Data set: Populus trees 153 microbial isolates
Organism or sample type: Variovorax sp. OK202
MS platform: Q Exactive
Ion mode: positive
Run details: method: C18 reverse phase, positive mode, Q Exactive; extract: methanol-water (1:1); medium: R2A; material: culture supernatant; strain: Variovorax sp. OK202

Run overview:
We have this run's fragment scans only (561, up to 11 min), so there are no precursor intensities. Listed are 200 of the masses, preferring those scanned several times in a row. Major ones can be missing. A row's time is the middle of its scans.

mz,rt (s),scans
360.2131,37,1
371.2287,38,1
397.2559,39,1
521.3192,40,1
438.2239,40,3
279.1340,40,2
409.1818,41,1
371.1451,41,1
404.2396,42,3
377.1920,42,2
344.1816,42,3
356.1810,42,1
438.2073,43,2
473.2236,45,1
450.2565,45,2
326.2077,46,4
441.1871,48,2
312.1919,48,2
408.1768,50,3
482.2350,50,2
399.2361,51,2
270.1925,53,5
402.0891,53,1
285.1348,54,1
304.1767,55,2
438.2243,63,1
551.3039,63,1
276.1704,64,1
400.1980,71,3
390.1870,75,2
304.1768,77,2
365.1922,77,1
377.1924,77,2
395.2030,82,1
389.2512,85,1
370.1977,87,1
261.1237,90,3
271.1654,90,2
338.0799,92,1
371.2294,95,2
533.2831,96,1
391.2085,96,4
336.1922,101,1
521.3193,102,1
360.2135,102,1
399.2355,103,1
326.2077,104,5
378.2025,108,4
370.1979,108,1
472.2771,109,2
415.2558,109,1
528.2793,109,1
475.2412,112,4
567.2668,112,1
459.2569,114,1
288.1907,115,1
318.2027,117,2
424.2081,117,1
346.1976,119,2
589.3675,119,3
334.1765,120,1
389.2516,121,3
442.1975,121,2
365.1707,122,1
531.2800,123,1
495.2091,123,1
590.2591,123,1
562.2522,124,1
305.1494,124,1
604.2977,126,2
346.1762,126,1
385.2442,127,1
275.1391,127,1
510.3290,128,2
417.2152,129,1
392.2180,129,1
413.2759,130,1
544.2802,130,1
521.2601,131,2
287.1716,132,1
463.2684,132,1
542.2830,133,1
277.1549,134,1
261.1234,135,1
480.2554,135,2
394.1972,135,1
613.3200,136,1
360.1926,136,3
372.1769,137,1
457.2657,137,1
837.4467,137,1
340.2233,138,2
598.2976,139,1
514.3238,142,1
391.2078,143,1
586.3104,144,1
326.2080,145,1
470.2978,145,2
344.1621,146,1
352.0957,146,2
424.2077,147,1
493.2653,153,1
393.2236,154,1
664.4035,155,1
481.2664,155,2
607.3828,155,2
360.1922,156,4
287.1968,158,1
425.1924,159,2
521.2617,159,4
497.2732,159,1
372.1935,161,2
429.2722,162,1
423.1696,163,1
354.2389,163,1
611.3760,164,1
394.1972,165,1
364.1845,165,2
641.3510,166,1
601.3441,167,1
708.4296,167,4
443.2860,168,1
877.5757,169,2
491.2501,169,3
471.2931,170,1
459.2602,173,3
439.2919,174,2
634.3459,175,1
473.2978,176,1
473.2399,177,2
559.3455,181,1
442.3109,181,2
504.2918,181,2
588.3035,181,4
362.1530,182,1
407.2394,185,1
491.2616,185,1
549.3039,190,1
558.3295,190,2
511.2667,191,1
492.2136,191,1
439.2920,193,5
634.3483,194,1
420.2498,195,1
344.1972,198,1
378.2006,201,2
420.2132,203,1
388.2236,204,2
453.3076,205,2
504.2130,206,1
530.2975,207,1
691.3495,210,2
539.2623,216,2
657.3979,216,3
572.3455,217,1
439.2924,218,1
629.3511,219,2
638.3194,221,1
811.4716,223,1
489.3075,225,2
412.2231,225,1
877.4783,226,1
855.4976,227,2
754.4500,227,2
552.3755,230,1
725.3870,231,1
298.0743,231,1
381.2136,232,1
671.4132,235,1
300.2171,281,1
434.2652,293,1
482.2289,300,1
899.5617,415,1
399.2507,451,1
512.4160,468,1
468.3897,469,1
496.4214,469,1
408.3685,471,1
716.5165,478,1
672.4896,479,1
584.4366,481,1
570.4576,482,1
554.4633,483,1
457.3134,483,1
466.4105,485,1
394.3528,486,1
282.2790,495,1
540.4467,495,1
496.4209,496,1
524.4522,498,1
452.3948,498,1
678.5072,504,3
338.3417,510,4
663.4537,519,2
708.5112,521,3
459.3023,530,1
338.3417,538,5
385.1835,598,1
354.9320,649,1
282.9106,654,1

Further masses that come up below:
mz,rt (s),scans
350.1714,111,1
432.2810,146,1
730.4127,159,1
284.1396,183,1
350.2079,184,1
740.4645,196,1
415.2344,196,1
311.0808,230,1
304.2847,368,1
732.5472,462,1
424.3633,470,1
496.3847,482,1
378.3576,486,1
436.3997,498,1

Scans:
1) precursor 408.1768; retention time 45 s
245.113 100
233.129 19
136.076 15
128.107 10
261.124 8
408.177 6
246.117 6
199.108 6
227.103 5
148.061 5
Likely Tyr-Pro-Glu, NC(Cc1ccc(O)cc1)C(=O)N1CCCC1C(=O)NC(CCC(=O)O)C(=O)O or a close isomer (C19H25N3O7, [M+H]+). Likely class: Polypeptides.
Fragment ions: 128.107 C7H14NO+ | 136.076 C8H10NO+ | 148.061 C5H10NO4+ | 199.108 C9H15N2O3+ | 227.103 C10H15N2O4+ | 233.129 C13H17N2O2+ | 245.113 C10H17N2O5+ | 261.124 C14H17N2O3+ | 408.177 precursor

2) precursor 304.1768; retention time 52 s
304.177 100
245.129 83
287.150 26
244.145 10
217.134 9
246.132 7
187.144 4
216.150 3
Likely N=C(N)NCCCC1NC(=O)C(Cc2ccccc2)NC1=O or a close isomer (C15H21N5O2, [M+H]+). Likely class: Carboxylic acids and derivatives.
Fragment ions: 187.144 C9H19N2O2+ | 217.134 C13H17N2O+ | 244.145 C14H18N3O+ | 245.129 C14H17N2O2+ | 287.150 C15H19N4O2+ | 304.177 precursor

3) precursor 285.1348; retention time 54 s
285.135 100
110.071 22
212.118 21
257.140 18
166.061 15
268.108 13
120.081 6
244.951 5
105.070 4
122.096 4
Tentatively CYCLO(-HIS-PHE), O=C1NC(Cc2cnc[nH]2)C(=O)NC1Cc1ccccc1 or a related isomer (C15H16N4O2, [M+H]+). Likely class: Carboxylic acids and derivatives.
Fragment ions: 105.070 C8H9+ | 110.071 C5H8N3+ | 122.096 C8H12N+ | 166.061 C7H8N3O2+ | 212.118 C13H14N3+ | 257.140 C14H17N4O+ | 268.108 C15H14N3O2+ | 285.135 precursor

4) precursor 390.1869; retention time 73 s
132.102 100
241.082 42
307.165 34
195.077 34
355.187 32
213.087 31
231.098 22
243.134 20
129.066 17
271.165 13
Tentatively Glu-Ile-Glu, CCC(C)C(NC(=O)C(N)CCC(=O)O)C(=O)NC(CCC(=O)O)C(=O)O or a related isomer (C16H27N3O8, [M+H]+).
Fragment ions: 129.066 C5H9N2O2+ | 132.102 C6H14NO2+ | 195.077 C9H11N2O3+ | 213.087 C9H13N2O4+ | 231.098 C9H15N2O5+ | 241.082 C10H13N2O5+ | 243.134 C11H19N2O4+ | 271.165 C13H23N2O4+

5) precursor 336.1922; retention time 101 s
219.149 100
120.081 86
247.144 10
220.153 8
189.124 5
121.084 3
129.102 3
Tentatively Phe-Val-Ala, CC(NC(=O)C(NC(=O)C(N)Cc1ccccc1)C(C)C)C(=O)O or a related isomer (C17H25N3O4, [M+H]+).
Candidates for C17H25N3O4 [M+H]+, with the chance of each: 0.35 Phe-Val-Ala, CC(NC(=O)C(NC(=O)C(N)Cc1ccccc1)C(C)C)C(=O)O | 0.65 something else
Fragment ions: 189.124 C8H17N2O3+ | 219.149 C13H19N2O+ | 247.144 C14H19N2O2+

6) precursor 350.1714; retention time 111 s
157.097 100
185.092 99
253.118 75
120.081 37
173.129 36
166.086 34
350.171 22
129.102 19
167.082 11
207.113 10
Tentatively Pro-Ser-Phe, O=C(O)C(Cc1ccccc1)NC(=O)C(CO)NC(=O)C1CCCN1 or a related isomer (C17H23N3O5, [M+H]+). Likely class: Polypeptides.
Candidates for C17H23N3O5 [M+H]+, with the chance of each: 0.35 Pro-Ser-Phe, O=C(O)C(Cc1ccccc1)NC(=O)C(CO)NC(=O)C1CCCN1 | 0.65 something else
Fragment ions: 157.097 C7H13N2O2+ | 166.086 C9H12NO2+ | 167.082 C8H11N2O2+ | 173.129 C8H17N2O2+ | 185.092 C8H13N2O3+ | 207.113 C11H15N2O2+ | 253.118 C12H17N2O4+ | 350.171 precursor

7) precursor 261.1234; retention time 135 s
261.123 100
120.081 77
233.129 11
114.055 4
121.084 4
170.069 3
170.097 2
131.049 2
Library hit: cyclo(Phe-4-Hyp); C14H16N2O3; [M+H]+; O=C1NC(Cc2ccccc2)C(=O)N2CC(O)CC12. Regioisomers cannot be ruled out by MS2. (Carboxylic acids and derivatives).
Fragment ions: 114.055 C5H8NO2+ | 131.049 C9H7O+ | 233.129 C13H17N2O2+ | 261.123 precursor

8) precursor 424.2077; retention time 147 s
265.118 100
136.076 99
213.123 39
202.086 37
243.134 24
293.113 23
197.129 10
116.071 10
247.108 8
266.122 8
Tentatively Tyr-Leu-Glu, CC(C)CC(NC(=O)C(N)Cc1ccc(O)cc1)C(=O)NC(CCC(=O)O)C(=O)O or a related isomer (C20H29N3O7, [M+H]+).
Fragment ions: 116.071 C5H10NO2+ | 136.076 C8H10NO+ | 197.129 C10H17N2O2+ | 202.086 C12H12NO2+ | 213.123 C10H17N2O3+ | 243.134 C11H19N2O4+ | 247.108 C13H15N2O3+ | 265.118 C13H17N2O4+ | 293.113 C14H17N2O5+

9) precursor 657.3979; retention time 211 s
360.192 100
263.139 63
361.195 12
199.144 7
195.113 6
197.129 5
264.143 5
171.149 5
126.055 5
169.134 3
Likely CC(C)C(N)C(=O)NC(C(=O)NC(C(=O)N1CCCC1C(=O)N1CCCC1C(=O)NC(Cc1ccccc1)C(=O)O)C(C)C)C(C)C or a close isomer (C34H52N6O7, [M+H]+). Likely class: Polypeptides.
Fragment ions: 126.055 C6H8NO2+ | 171.149 C9H19N2O+ | 195.113 C10H15N2O2+ | 197.129 C10H17N2O2+ | 199.144 C10H19N2O2+ | 263.139 C14H19N2O3+ | 360.192 C19H26N3O4+

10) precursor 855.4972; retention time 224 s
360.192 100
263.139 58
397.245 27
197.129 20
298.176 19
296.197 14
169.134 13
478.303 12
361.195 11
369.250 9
Tentatively CC(C)C(NC(=O)C(NC(=O)C1CCCN1C(=O)C(N)C(C)O)C(C)C)C(=O)NC(C(=O)N1CCCC1C(=O)N1CCCC1C(=O)NC(Cc1ccccc1)C(=O)O)C(C)C or a related isomer (C43H66N8O10, [M+H]+). Likely class: Polypeptides.
Fragment ions: 169.134 C9H17N2O+ | 197.129 C10H17N2O2+ | 263.139 C14H19N2O3+ | 296.197 C15H26N3O3+ | 298.176 C14H24N3O4+

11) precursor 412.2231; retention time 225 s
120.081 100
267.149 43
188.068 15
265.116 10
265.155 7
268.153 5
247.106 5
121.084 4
Likely Phe-Phe-Val, CC(C)C(NC(=O)C(Cc1ccccc1)NC(=O)C(N)Cc1ccccc1)C(=O)O or a close isomer (C23H29N3O4, [M+H]+). Likely class: Carboxylic acids and derivatives.
Fragment ions: 265.155 C14H21N2O3+ | 267.149 C17H19N2O+

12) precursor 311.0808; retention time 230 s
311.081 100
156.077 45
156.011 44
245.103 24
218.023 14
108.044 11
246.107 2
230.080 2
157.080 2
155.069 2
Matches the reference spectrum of Sulfadimethoxine. Formula C12H14N4O4S, ion [M+H]+, structure c1cc(S(=O)(=O)Nc2cc(OC)nc(OC)n2)ccc1N. (Benzenoids / Benzene and substituted derivatives).
Fragment ions: 108.044 C6H6NO+ | 156.011 C6H6NO2S+ (piece *S(=O)(=O)c1ccc(N)cc1) | 156.077 C6H10N3O2+ (piece *Nc1cc(OC)nc(OC)n1) | 218.023 C6H8N3O4S+ (piece *S(=O)(=O)Nc1cc(OC)nc(OC)n1) | 245.103 C12H13N4O2+ | 311.081 precursor

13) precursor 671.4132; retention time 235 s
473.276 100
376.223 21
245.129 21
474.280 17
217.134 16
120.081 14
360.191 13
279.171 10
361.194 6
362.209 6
Tentatively CC(C)CC(NC(=O)C(Cc1ccccc1)NC(=O)C1CCCN1C(=O)C1CCCN1C(=O)C(NC(=O)C(N)C(C)C)C(C)C)C(=O)O or a related isomer (C35H54N6O7, [M+H]+). Likely class: Polypeptides.
Fragment ions: 217.134 C13H17N2O+ | 245.129 C14H17N2O2+ | 279.171 C15H23N2O3+ | 360.191 C19H26N3O4+ | 376.223 C20H30N3O4+ | 473.276 C25H37N4O5+

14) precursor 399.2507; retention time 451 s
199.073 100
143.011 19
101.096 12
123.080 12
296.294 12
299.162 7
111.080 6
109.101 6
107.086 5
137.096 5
Likely Tri(butoxyethyl)phosphate, CCCCOCCOP(=O)(OCCOCCCC)OCCOCCCC (C18H39O7P, [M+H]+). Likely class: Organic phosphoric acids and derivatives.
Candidates for C18H39O7P [M+H]+, with the chance of each: 0.89 Tri(butoxyethyl)phosphate, CCCCOCCOP(=O)(OCCOCCCC)OCCOCCCC | 0.11 something else
Fragment ions: 101.096 C6H13O+ (piece *CCOCCCC) | 107.086 C8H11+ | 109.101 C8H13+ | 111.080 C7H11O+ | 123.080 C8H11O+ | 137.096 C9H13O+ | 143.011 C2H8O5P+ | 199.073 C6H16O5P+ | 299.162 C12H28O6P+ (piece *OP(=O)(OCCOCCCC)OCCOCCCC)

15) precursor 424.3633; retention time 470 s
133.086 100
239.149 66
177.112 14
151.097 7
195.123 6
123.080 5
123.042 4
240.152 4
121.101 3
Likely Laureth-5, CCCCCCCCCCCCOCCOCCOCCOCCOCCO or a close isomer (C22H46O6, [M+NH4]+). Likely class: Organooxygen compounds.
Candidates for C22H46O6 [M+NH4]+, with the chance of each: 0.44 Laureth-5, CCCCCCCCCCCCOCCOCCOCCOCCOCCO | 0.17 CCCCCCCCCCC(C)OCCOCCOCCOCCOCCO | 0.04 CCCCCCCCCC(CC)OCCOCCOCCOCCOCCO | 0.03 CCCCCCCC(CCCC)OCCOCCOCCOCCOCCO | 0.32 something else
Fragment ions: 123.080 C8H11O+ | 151.097 C6H15O4+ | 195.123 C8H19O5+ | 239.149 C10H23O6+

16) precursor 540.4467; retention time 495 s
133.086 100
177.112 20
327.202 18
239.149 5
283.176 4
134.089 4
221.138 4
Tentatively CCCCCCCCCCCCCCOCCOCCOCCOCCOCCOCCOCCO or a related isomer (C28H58O8, [M+NH4]+). Likely class: Organooxygen compounds.
Fragment ions: 239.149 C10H23O6+ | 283.176 C12H27O7+ | 327.202 C14H31O8+

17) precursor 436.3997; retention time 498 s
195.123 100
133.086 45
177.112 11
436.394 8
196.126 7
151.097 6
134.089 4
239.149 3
Tentatively 2-[2-[2-(2-hexadecoxyethoxy)ethoxy]ethoxy]ethanol, CCCCCCCCCCCCCCCCOCCOCCOCCOCCO or a related isomer (C24H50O5, [M+NH4]+). Likely class: Organooxygen compounds.
Fragment ions: 151.097 C6H15O4+ | 195.123 C8H19O5+

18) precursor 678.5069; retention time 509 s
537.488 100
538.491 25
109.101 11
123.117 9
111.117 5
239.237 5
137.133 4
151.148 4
PE 31:0, C36H72NO8P, [M+H]+; phosphatidylethanolamine by its class-specific fragments.
Fragment ions: 109.101 C8H13+ | 111.117 C8H15+ | 123.117 C9H15+ | 137.133 C10H17+ | 239.237 C16H31O+ | 537.488 C34H65O4+

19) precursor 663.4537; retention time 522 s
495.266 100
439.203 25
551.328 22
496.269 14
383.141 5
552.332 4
Likely Tris(2,4-di-tert-butylphenyl)phosphate, CC(C)(C)c1ccc(OP(=O)(Oc2ccc(C(C)(C)C)cc2C(C)(C)C)Oc2ccc(C(C)(C)C)cc2C(C)(C)C)c(C(C)(C)C)c1 (C42H63O4P, [M+H]+). Likely class: Organic phosphoric acids and derivatives.
Candidates for C42H63O4P [M+H]+, with the chance of each: 0.83 Tris(2,4-di-tert-butylphenyl)phosphate, CC(C)(C)c1ccc(OP(=O)(Oc2ccc(C(C)(C)C)cc2C(C)(C)C)Oc2ccc(C(C)(C)C)cc2C(C)(C)C)c(C(C)(C)C)c1 | 0.17 something else
Fragment ions: 383.141 C22H24O4P+ | 439.203 C26H32O4P+ | 495.266 C30H40O4P+ | 551.328 C34H48O4P+

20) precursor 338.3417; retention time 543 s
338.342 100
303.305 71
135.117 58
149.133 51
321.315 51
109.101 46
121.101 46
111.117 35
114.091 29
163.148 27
[M+H]+ of C22H43NO. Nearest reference: FA 22:1 amide; the fit is partial. Double-bond position and branching are not determined. Class: fatty acid amide.
Fragment ions: 109.101 C8H13+ | 111.117 C8H15+ | 114.091 C6H12NO+ | 121.101 C9H13+ | 135.117 C10H15+ | 149.133 C11H17+ | 163.148 C12H19+ | 303.305 C22H39+ | 321.315 C22H41O+ | 338.342 precursor

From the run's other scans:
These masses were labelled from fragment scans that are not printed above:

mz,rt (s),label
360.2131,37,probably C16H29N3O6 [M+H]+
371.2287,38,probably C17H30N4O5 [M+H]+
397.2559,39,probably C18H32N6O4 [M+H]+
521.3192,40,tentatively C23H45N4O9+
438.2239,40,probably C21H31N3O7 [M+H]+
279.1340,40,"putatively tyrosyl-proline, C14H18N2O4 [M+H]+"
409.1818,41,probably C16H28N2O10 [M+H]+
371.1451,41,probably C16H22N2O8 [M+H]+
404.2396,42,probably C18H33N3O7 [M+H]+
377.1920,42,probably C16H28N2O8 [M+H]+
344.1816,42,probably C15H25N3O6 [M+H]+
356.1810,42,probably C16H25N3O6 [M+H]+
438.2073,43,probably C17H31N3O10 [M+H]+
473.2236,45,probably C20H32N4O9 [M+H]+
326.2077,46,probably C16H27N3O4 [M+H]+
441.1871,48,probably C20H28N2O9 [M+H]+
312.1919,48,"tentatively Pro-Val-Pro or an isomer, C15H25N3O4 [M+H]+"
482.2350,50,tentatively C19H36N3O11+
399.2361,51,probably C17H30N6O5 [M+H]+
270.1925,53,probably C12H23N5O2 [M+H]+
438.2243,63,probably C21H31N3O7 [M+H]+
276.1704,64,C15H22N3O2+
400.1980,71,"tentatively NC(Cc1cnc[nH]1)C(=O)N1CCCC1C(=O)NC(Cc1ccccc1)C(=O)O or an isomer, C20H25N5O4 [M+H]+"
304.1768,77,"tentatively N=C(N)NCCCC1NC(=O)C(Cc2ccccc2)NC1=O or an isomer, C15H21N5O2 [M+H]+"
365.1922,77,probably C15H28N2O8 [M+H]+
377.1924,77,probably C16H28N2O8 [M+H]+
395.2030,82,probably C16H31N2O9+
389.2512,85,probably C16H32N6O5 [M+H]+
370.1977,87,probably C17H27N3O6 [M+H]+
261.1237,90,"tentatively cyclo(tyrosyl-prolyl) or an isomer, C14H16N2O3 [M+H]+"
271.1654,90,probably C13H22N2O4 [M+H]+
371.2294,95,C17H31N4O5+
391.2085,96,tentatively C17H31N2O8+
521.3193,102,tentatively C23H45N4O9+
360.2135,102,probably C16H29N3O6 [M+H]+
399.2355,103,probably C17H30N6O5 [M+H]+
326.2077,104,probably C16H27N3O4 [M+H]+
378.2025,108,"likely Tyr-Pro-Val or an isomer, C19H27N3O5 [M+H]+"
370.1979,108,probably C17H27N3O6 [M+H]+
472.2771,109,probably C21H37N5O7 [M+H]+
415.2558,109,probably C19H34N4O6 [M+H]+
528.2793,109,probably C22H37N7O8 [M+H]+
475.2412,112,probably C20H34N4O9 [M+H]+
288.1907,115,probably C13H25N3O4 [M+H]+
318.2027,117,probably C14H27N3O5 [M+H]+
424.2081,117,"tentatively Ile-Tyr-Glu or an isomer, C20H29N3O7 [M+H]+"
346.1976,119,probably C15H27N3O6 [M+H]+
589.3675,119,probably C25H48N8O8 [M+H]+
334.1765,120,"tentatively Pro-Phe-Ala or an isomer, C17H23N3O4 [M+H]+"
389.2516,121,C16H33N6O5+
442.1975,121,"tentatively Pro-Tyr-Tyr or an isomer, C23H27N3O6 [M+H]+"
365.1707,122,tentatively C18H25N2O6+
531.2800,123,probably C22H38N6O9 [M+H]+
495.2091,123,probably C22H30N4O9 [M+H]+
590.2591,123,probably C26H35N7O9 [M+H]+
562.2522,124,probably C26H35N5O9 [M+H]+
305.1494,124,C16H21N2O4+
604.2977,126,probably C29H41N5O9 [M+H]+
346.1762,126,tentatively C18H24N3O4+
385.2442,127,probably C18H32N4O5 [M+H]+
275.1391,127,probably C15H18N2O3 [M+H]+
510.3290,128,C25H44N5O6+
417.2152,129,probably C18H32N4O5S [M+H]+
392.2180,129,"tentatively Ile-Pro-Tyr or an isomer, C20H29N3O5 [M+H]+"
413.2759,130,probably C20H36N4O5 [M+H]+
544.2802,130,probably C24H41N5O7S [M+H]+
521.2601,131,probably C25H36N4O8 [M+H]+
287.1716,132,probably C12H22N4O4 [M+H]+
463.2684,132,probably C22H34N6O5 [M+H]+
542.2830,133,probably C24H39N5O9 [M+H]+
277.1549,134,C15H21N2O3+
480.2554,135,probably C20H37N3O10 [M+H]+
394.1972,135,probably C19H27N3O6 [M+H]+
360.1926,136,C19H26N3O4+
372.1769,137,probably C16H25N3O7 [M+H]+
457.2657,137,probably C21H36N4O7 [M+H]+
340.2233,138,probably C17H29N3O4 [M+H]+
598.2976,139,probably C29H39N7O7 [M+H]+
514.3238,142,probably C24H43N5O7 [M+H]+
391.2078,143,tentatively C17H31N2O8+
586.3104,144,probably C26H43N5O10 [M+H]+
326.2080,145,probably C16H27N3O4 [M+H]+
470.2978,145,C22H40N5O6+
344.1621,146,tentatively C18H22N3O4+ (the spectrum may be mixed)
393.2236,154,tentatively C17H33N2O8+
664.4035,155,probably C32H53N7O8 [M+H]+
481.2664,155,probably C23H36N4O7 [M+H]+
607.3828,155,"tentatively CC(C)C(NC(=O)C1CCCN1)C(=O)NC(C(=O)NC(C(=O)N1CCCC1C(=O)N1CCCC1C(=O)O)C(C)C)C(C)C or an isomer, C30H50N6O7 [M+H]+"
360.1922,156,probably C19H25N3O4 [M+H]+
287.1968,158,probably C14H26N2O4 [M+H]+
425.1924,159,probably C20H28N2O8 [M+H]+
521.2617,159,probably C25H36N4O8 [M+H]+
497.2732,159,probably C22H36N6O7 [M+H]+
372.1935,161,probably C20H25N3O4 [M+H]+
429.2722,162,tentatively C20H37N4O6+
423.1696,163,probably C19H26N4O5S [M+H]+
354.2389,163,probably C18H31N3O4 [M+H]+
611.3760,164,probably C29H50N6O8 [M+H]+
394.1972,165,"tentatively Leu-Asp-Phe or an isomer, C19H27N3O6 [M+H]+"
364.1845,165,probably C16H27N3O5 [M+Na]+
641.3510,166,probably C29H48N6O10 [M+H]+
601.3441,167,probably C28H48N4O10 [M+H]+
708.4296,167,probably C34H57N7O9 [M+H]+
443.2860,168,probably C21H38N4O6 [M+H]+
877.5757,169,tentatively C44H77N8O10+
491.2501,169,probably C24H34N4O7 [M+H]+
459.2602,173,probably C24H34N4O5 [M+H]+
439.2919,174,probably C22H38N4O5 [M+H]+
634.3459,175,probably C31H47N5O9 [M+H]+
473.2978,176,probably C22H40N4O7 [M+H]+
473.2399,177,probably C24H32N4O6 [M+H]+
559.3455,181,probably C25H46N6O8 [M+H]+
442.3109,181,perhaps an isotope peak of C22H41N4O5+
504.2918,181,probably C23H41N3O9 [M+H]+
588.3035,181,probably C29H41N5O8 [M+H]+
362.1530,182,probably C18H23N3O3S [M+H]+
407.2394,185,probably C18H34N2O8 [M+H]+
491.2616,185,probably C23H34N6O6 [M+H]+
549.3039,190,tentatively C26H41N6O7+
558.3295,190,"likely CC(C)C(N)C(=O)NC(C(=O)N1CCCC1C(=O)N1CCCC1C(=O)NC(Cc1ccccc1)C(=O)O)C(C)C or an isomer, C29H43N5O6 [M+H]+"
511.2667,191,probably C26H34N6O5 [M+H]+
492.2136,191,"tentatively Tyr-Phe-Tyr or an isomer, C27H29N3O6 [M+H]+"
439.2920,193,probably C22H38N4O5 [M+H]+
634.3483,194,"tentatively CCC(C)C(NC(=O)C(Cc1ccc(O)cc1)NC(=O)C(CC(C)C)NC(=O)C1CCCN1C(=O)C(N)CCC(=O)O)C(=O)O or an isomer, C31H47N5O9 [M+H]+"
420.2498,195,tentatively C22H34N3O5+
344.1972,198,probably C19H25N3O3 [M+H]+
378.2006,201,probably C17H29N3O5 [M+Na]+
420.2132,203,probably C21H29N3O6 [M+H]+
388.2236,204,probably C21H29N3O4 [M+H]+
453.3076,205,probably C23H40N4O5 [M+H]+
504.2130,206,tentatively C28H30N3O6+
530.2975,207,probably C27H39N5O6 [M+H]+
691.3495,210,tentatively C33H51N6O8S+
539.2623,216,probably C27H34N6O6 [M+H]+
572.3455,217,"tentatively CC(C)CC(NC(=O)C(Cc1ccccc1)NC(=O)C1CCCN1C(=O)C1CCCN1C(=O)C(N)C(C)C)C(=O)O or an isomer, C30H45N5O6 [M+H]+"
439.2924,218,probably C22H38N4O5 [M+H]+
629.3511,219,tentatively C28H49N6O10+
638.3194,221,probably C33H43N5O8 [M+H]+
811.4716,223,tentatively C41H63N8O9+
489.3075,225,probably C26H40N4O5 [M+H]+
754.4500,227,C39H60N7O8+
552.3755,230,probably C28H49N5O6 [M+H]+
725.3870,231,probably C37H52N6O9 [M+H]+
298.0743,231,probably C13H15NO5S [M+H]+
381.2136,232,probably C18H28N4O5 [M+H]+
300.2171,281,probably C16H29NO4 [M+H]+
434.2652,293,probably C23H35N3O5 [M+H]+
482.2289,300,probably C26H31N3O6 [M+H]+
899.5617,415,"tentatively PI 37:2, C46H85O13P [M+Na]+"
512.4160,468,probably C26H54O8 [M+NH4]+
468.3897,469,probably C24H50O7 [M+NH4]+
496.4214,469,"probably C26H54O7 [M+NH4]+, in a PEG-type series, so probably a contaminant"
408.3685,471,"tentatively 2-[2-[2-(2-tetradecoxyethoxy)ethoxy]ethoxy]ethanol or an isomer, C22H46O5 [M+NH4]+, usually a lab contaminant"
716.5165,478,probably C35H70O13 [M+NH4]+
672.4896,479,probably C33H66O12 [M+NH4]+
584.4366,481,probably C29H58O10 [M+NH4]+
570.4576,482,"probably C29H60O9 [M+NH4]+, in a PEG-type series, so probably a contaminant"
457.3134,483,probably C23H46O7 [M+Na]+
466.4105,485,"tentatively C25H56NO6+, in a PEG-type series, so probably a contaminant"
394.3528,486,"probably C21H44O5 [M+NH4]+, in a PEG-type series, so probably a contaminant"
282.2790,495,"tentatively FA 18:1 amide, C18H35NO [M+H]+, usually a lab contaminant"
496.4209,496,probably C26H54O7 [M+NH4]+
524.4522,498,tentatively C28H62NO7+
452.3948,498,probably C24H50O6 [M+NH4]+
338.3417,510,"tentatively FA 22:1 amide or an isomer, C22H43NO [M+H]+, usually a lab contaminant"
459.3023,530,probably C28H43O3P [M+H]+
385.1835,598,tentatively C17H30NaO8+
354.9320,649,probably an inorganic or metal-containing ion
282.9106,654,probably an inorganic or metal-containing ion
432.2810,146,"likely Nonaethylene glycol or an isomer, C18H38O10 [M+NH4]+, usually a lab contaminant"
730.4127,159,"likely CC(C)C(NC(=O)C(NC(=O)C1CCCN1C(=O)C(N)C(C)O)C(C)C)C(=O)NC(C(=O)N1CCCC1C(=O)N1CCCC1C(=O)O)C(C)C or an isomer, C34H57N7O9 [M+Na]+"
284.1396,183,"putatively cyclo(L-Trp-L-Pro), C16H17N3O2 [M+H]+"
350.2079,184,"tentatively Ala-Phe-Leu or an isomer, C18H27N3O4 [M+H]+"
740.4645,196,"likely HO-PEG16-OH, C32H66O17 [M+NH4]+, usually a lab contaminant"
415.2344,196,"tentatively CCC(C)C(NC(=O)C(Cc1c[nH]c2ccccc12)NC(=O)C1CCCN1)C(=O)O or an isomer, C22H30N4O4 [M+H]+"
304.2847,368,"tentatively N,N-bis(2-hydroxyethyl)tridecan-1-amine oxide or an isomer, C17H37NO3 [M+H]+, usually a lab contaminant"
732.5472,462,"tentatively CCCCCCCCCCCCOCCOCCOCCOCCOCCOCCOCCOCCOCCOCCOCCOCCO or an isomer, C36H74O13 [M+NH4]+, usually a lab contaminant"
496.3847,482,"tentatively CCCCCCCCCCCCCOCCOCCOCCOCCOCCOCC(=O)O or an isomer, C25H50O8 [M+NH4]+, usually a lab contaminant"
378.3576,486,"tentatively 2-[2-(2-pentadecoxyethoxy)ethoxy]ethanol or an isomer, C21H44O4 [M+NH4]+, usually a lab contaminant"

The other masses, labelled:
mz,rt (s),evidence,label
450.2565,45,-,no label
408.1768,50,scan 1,"likely Tyr-Pro-Glu or an isomer, C19H25N3O7 [M+H]+"
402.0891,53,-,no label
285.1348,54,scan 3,"tentatively CYCLO(-HIS-PHE) or an isomer, C15H16N4O2 [M+H]+"
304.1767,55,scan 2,"likely N=C(N)NCCCC1NC(=O)C(Cc2ccccc2)NC1=O or an isomer, C15H21N5O2 [M+H]+"
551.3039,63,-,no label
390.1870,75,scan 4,"tentatively Glu-Ile-Glu or an isomer, C16H27N3O8 [M+H]+"
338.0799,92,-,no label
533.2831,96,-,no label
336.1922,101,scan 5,"tentatively Phe-Val-Ala or an isomer, C17H25N3O4 [M+H]+"
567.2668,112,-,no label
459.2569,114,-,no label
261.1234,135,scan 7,"putatively cyclo(Phe-4-Hyp), C14H16N2O3 [M+H]+"
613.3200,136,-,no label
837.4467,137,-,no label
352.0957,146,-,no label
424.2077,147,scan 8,"tentatively Tyr-Leu-Glu or an isomer, C20H29N3O7 [M+H]+"
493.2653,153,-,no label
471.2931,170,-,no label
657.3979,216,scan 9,"likely CC(C)C(N)C(=O)NC(C(=O)NC(C(=O)N1CCCC1C(=O)N1CCCC1C(=O)NC(Cc1ccccc1)C(=O)O)C(C)C)C(C)C or an isomer, C34H52N6O7 [M+H]+"
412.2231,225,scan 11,"likely Phe-Phe-Val or an isomer, C23H29N3O4 [M+H]+"
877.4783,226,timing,probably [M+Na]+ of the molecule that gives 855.4976 (C43H66N8O10)
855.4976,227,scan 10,"tentatively CC(C)C(NC(=O)C(NC(=O)C1CCCN1C(=O)C(N)C(C)O)C(C)C)C(=O)NC(C(=O)N1CCCC1C(=O)N1CCCC1C(=O)NC(Cc1ccccc1)C(=O)O)C(C)C or an isomer, C43H66N8O10 [M+H]+"
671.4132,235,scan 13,"tentatively CC(C)CC(NC(=O)C(Cc1ccccc1)NC(=O)C1CCCN1C(=O)C1CCCN1C(=O)C(NC(=O)C(N)C(C)C)C(C)C)C(=O)O or an isomer, C35H54N6O7 [M+H]+"
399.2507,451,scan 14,"likely Tri(butoxyethyl)phosphate, C18H39O7P [M+H]+, usually a lab contaminant"
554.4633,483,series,"likely an ethoxylated polymer, one of a series 44.026 Da apart in neutral mass"
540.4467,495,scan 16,"tentatively CCCCCCCCCCCCCCOCCOCCOCCOCCOCCOCCOCCO or an isomer, C28H58O8 [M+NH4]+, usually a lab contaminant"
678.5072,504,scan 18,"PE 31:0, C36H72NO8P [M+H]+"
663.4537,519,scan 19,"likely Tris(2,4-di-tert-butylphenyl)phosphate, C42H63O4P [M+H]+, usually a lab contaminant"
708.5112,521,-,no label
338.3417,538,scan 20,"tentatively FA 22:1 amide or an isomer, C22H43NO [M+H]+, usually a lab contaminant"
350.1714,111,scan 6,"tentatively Pro-Ser-Phe or an isomer, C17H23N3O5 [M+H]+"
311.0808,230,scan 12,"putatively Sulfadimethoxine, C12H14N4O4S [M+H]+, often an added standard"
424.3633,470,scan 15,"likely Laureth-5 or an isomer, C22H46O6 [M+NH4]+, usually a lab contaminant"
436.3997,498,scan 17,"tentatively 2-[2-[2-(2-hexadecoxyethoxy)ethoxy]ethoxy]ethanol or an isomer, C24H50O5 [M+NH4]+, usually a lab contaminant"

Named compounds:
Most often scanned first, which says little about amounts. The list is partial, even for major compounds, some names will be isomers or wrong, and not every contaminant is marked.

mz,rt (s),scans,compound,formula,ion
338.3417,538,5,"tentatively FA 22:1 amide or an isomer, usually a lab contaminant",C22H43NO,[M+H]+
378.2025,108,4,likely Tyr-Pro-Val or an isomer,C19H27N3O5,[M+H]+
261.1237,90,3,tentatively cyclo(tyrosyl-prolyl) or an isomer,C14H16N2O3,[M+H]+
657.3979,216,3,likely CC(C)C(N)C(=O)NC(C(=O)NC(C(=O)N1CCCC1C(=O)N1CCCC1C(=O)NC(Cc1ccccc1)C(=O)O)C(C)C)C(C)C or an isomer,C34H52N6O7,[M+H]+
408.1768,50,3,likely Tyr-Pro-Glu or an isomer,C19H25N3O7,[M+H]+
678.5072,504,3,PE 31:0,C36H72NO8P,[M+H]+
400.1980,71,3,tentatively NC(Cc1cnc[nH]1)C(=O)N1CCCC1C(=O)NC(Cc1ccccc1)C(=O)O or an isomer,C20H25N5O4,[M+H]+
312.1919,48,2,tentatively Pro-Val-Pro or an isomer,C15H25N3O4,[M+H]+
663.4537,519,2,"likely Tris(2,4-di-tert-butylphenyl)phosphate, usually a lab contaminant",C42H63O4P,[M+H]+
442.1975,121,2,tentatively Pro-Tyr-Tyr or an isomer,C23H27N3O6,[M+H]+
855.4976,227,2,tentatively CC(C)C(NC(=O)C(NC(=O)C1CCCN1C(=O)C(N)C(C)O)C(C)C)C(=O)NC(C(=O)N1CCCC1C(=O)N1CCCC1C(=O)NC(Cc1ccccc1)C(=O)O)C(C)C or an isomer,C43H66N8O10,[M+H]+
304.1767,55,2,likely N=C(N)NCCCC1NC(=O)C(Cc2ccccc2)NC1=O or an isomer,C15H21N5O2,[M+H]+
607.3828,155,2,tentatively CC(C)C(NC(=O)C1CCCN1)C(=O)NC(C(=O)NC(C(=O)N1CCCC1C(=O)N1CCCC1C(=O)O)C(C)C)C(C)C or an isomer,C30H50N6O7,[M+H]+
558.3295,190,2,likely CC(C)C(N)C(=O)NC(C(=O)N1CCCC1C(=O)N1CCCC1C(=O)NC(Cc1ccccc1)C(=O)O)C(C)C or an isomer,C29H43N5O6,[M+H]+
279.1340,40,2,putatively tyrosyl-proline,C14H18N2O4,[M+H]+
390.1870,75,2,tentatively Glu-Ile-Glu or an isomer,C16H27N3O8,[M+H]+
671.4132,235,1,tentatively CC(C)CC(NC(=O)C(Cc1ccccc1)NC(=O)C1CCCN1C(=O)C1CCCN1C(=O)C(NC(=O)C(N)C(C)C)C(C)C)C(=O)O or an isomer,C35H54N6O7,[M+H]+
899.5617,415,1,tentatively PI 37:2,C46H85O13P,[M+Na]+
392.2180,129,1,tentatively Ile-Pro-Tyr or an isomer,C20H29N3O5,[M+H]+
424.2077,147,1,tentatively Tyr-Leu-Glu or an isomer,C20H29N3O7,[M+H]+
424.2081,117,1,tentatively Ile-Tyr-Glu or an isomer,C20H29N3O7,[M+H]+
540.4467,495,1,"tentatively CCCCCCCCCCCCCCOCCOCCOCCOCCOCCOCCOCCO or an isomer, usually a lab contaminant",C28H58O8,[M+NH4]+
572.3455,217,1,tentatively CC(C)CC(NC(=O)C(Cc1ccccc1)NC(=O)C1CCCN1C(=O)C1CCCN1C(=O)C(N)C(C)C)C(=O)O or an isomer,C30H45N5O6,[M+H]+
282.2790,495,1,"tentatively FA 18:1 amide, usually a lab contaminant",C18H35NO,[M+H]+
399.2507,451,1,"likely Tri(butoxyethyl)phosphate, usually a lab contaminant",C18H39O7P,[M+H]+
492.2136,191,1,tentatively Tyr-Phe-Tyr or an isomer,C27H29N3O6,[M+H]+
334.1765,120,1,tentatively Pro-Phe-Ala or an isomer,C17H23N3O4,[M+H]+
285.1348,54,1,tentatively CYCLO(-HIS-PHE) or an isomer,C15H16N4O2,[M+H]+
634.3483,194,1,tentatively CCC(C)C(NC(=O)C(Cc1ccc(O)cc1)NC(=O)C(CC(C)C)NC(=O)C1CCCN1C(=O)C(N)CCC(=O)O)C(=O)O or an isomer,C31H47N5O9,[M+H]+
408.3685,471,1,"tentatively 2-[2-[2-(2-tetradecoxyethoxy)ethoxy]ethoxy]ethanol or an isomer, usually a lab contaminant",C22H46O5,[M+NH4]+
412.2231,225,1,likely Phe-Phe-Val or an isomer,C23H29N3O4,[M+H]+
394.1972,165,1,tentatively Leu-Asp-Phe or an isomer,C19H27N3O6,[M+H]+
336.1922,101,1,tentatively Phe-Val-Ala or an isomer,C17H25N3O4,[M+H]+
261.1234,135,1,putatively cyclo(Phe-4-Hyp),C14H16N2O3,[M+H]+
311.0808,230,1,"putatively Sulfadimethoxine, often an added standard",C12H14N4O4S,[M+H]+
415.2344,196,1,tentatively CCC(C)C(NC(=O)C(Cc1c[nH]c2ccccc12)NC(=O)C1CCCN1)C(=O)O or an isomer,C22H30N4O4,[M+H]+
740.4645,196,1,"likely HO-PEG16-OH, usually a lab contaminant",C32H66O17,[M+NH4]+
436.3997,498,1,"tentatively 2-[2-[2-(2-hexadecoxyethoxy)ethoxy]ethoxy]ethanol or an isomer, usually a lab contaminant",C24H50O5,[M+NH4]+
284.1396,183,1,putatively cyclo(L-Trp-L-Pro),C16H17N3O2,[M+H]+
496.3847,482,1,"tentatively CCCCCCCCCCCCCOCCOCCOCCOCCOCCOCC(=O)O or an isomer, usually a lab contaminant",C25H50O8,[M+NH4]+
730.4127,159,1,likely CC(C)C(NC(=O)C(NC(=O)C1CCCN1C(=O)C(N)C(C)O)C(C)C)C(=O)NC(C(=O)N1CCCC1C(=O)N1CCCC1C(=O)O)C(C)C or an isomer,C34H57N7O9,[M+Na]+
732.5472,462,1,"tentatively CCCCCCCCCCCCOCCOCCOCCOCCOCCOCCOCCOCCOCCOCCOCCOCCO or an isomer, usually a lab contaminant",C36H74O13,[M+NH4]+
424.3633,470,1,"likely Laureth-5 or an isomer, usually a lab contaminant",C22H46O6,[M+NH4]+
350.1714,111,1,tentatively Pro-Ser-Phe or an isomer,C17H23N3O5,[M+H]+
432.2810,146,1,"likely Nonaethylene glycol or an isomer, usually a lab contaminant",C18H38O10,[M+NH4]+
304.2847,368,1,"tentatively N,N-bis(2-hydroxyethyl)tridecan-1-amine oxide or an isomer, usually a lab contaminant",C17H37NO3,[M+H]+
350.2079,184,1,tentatively Ala-Phe-Leu or an isomer,C18H27N3O4,[M+H]+
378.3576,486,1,"tentatively 2-[2-(2-pentadecoxyethoxy)ethoxy]ethanol or an isomer, usually a lab contaminant",C21H44O4,[M+NH4]+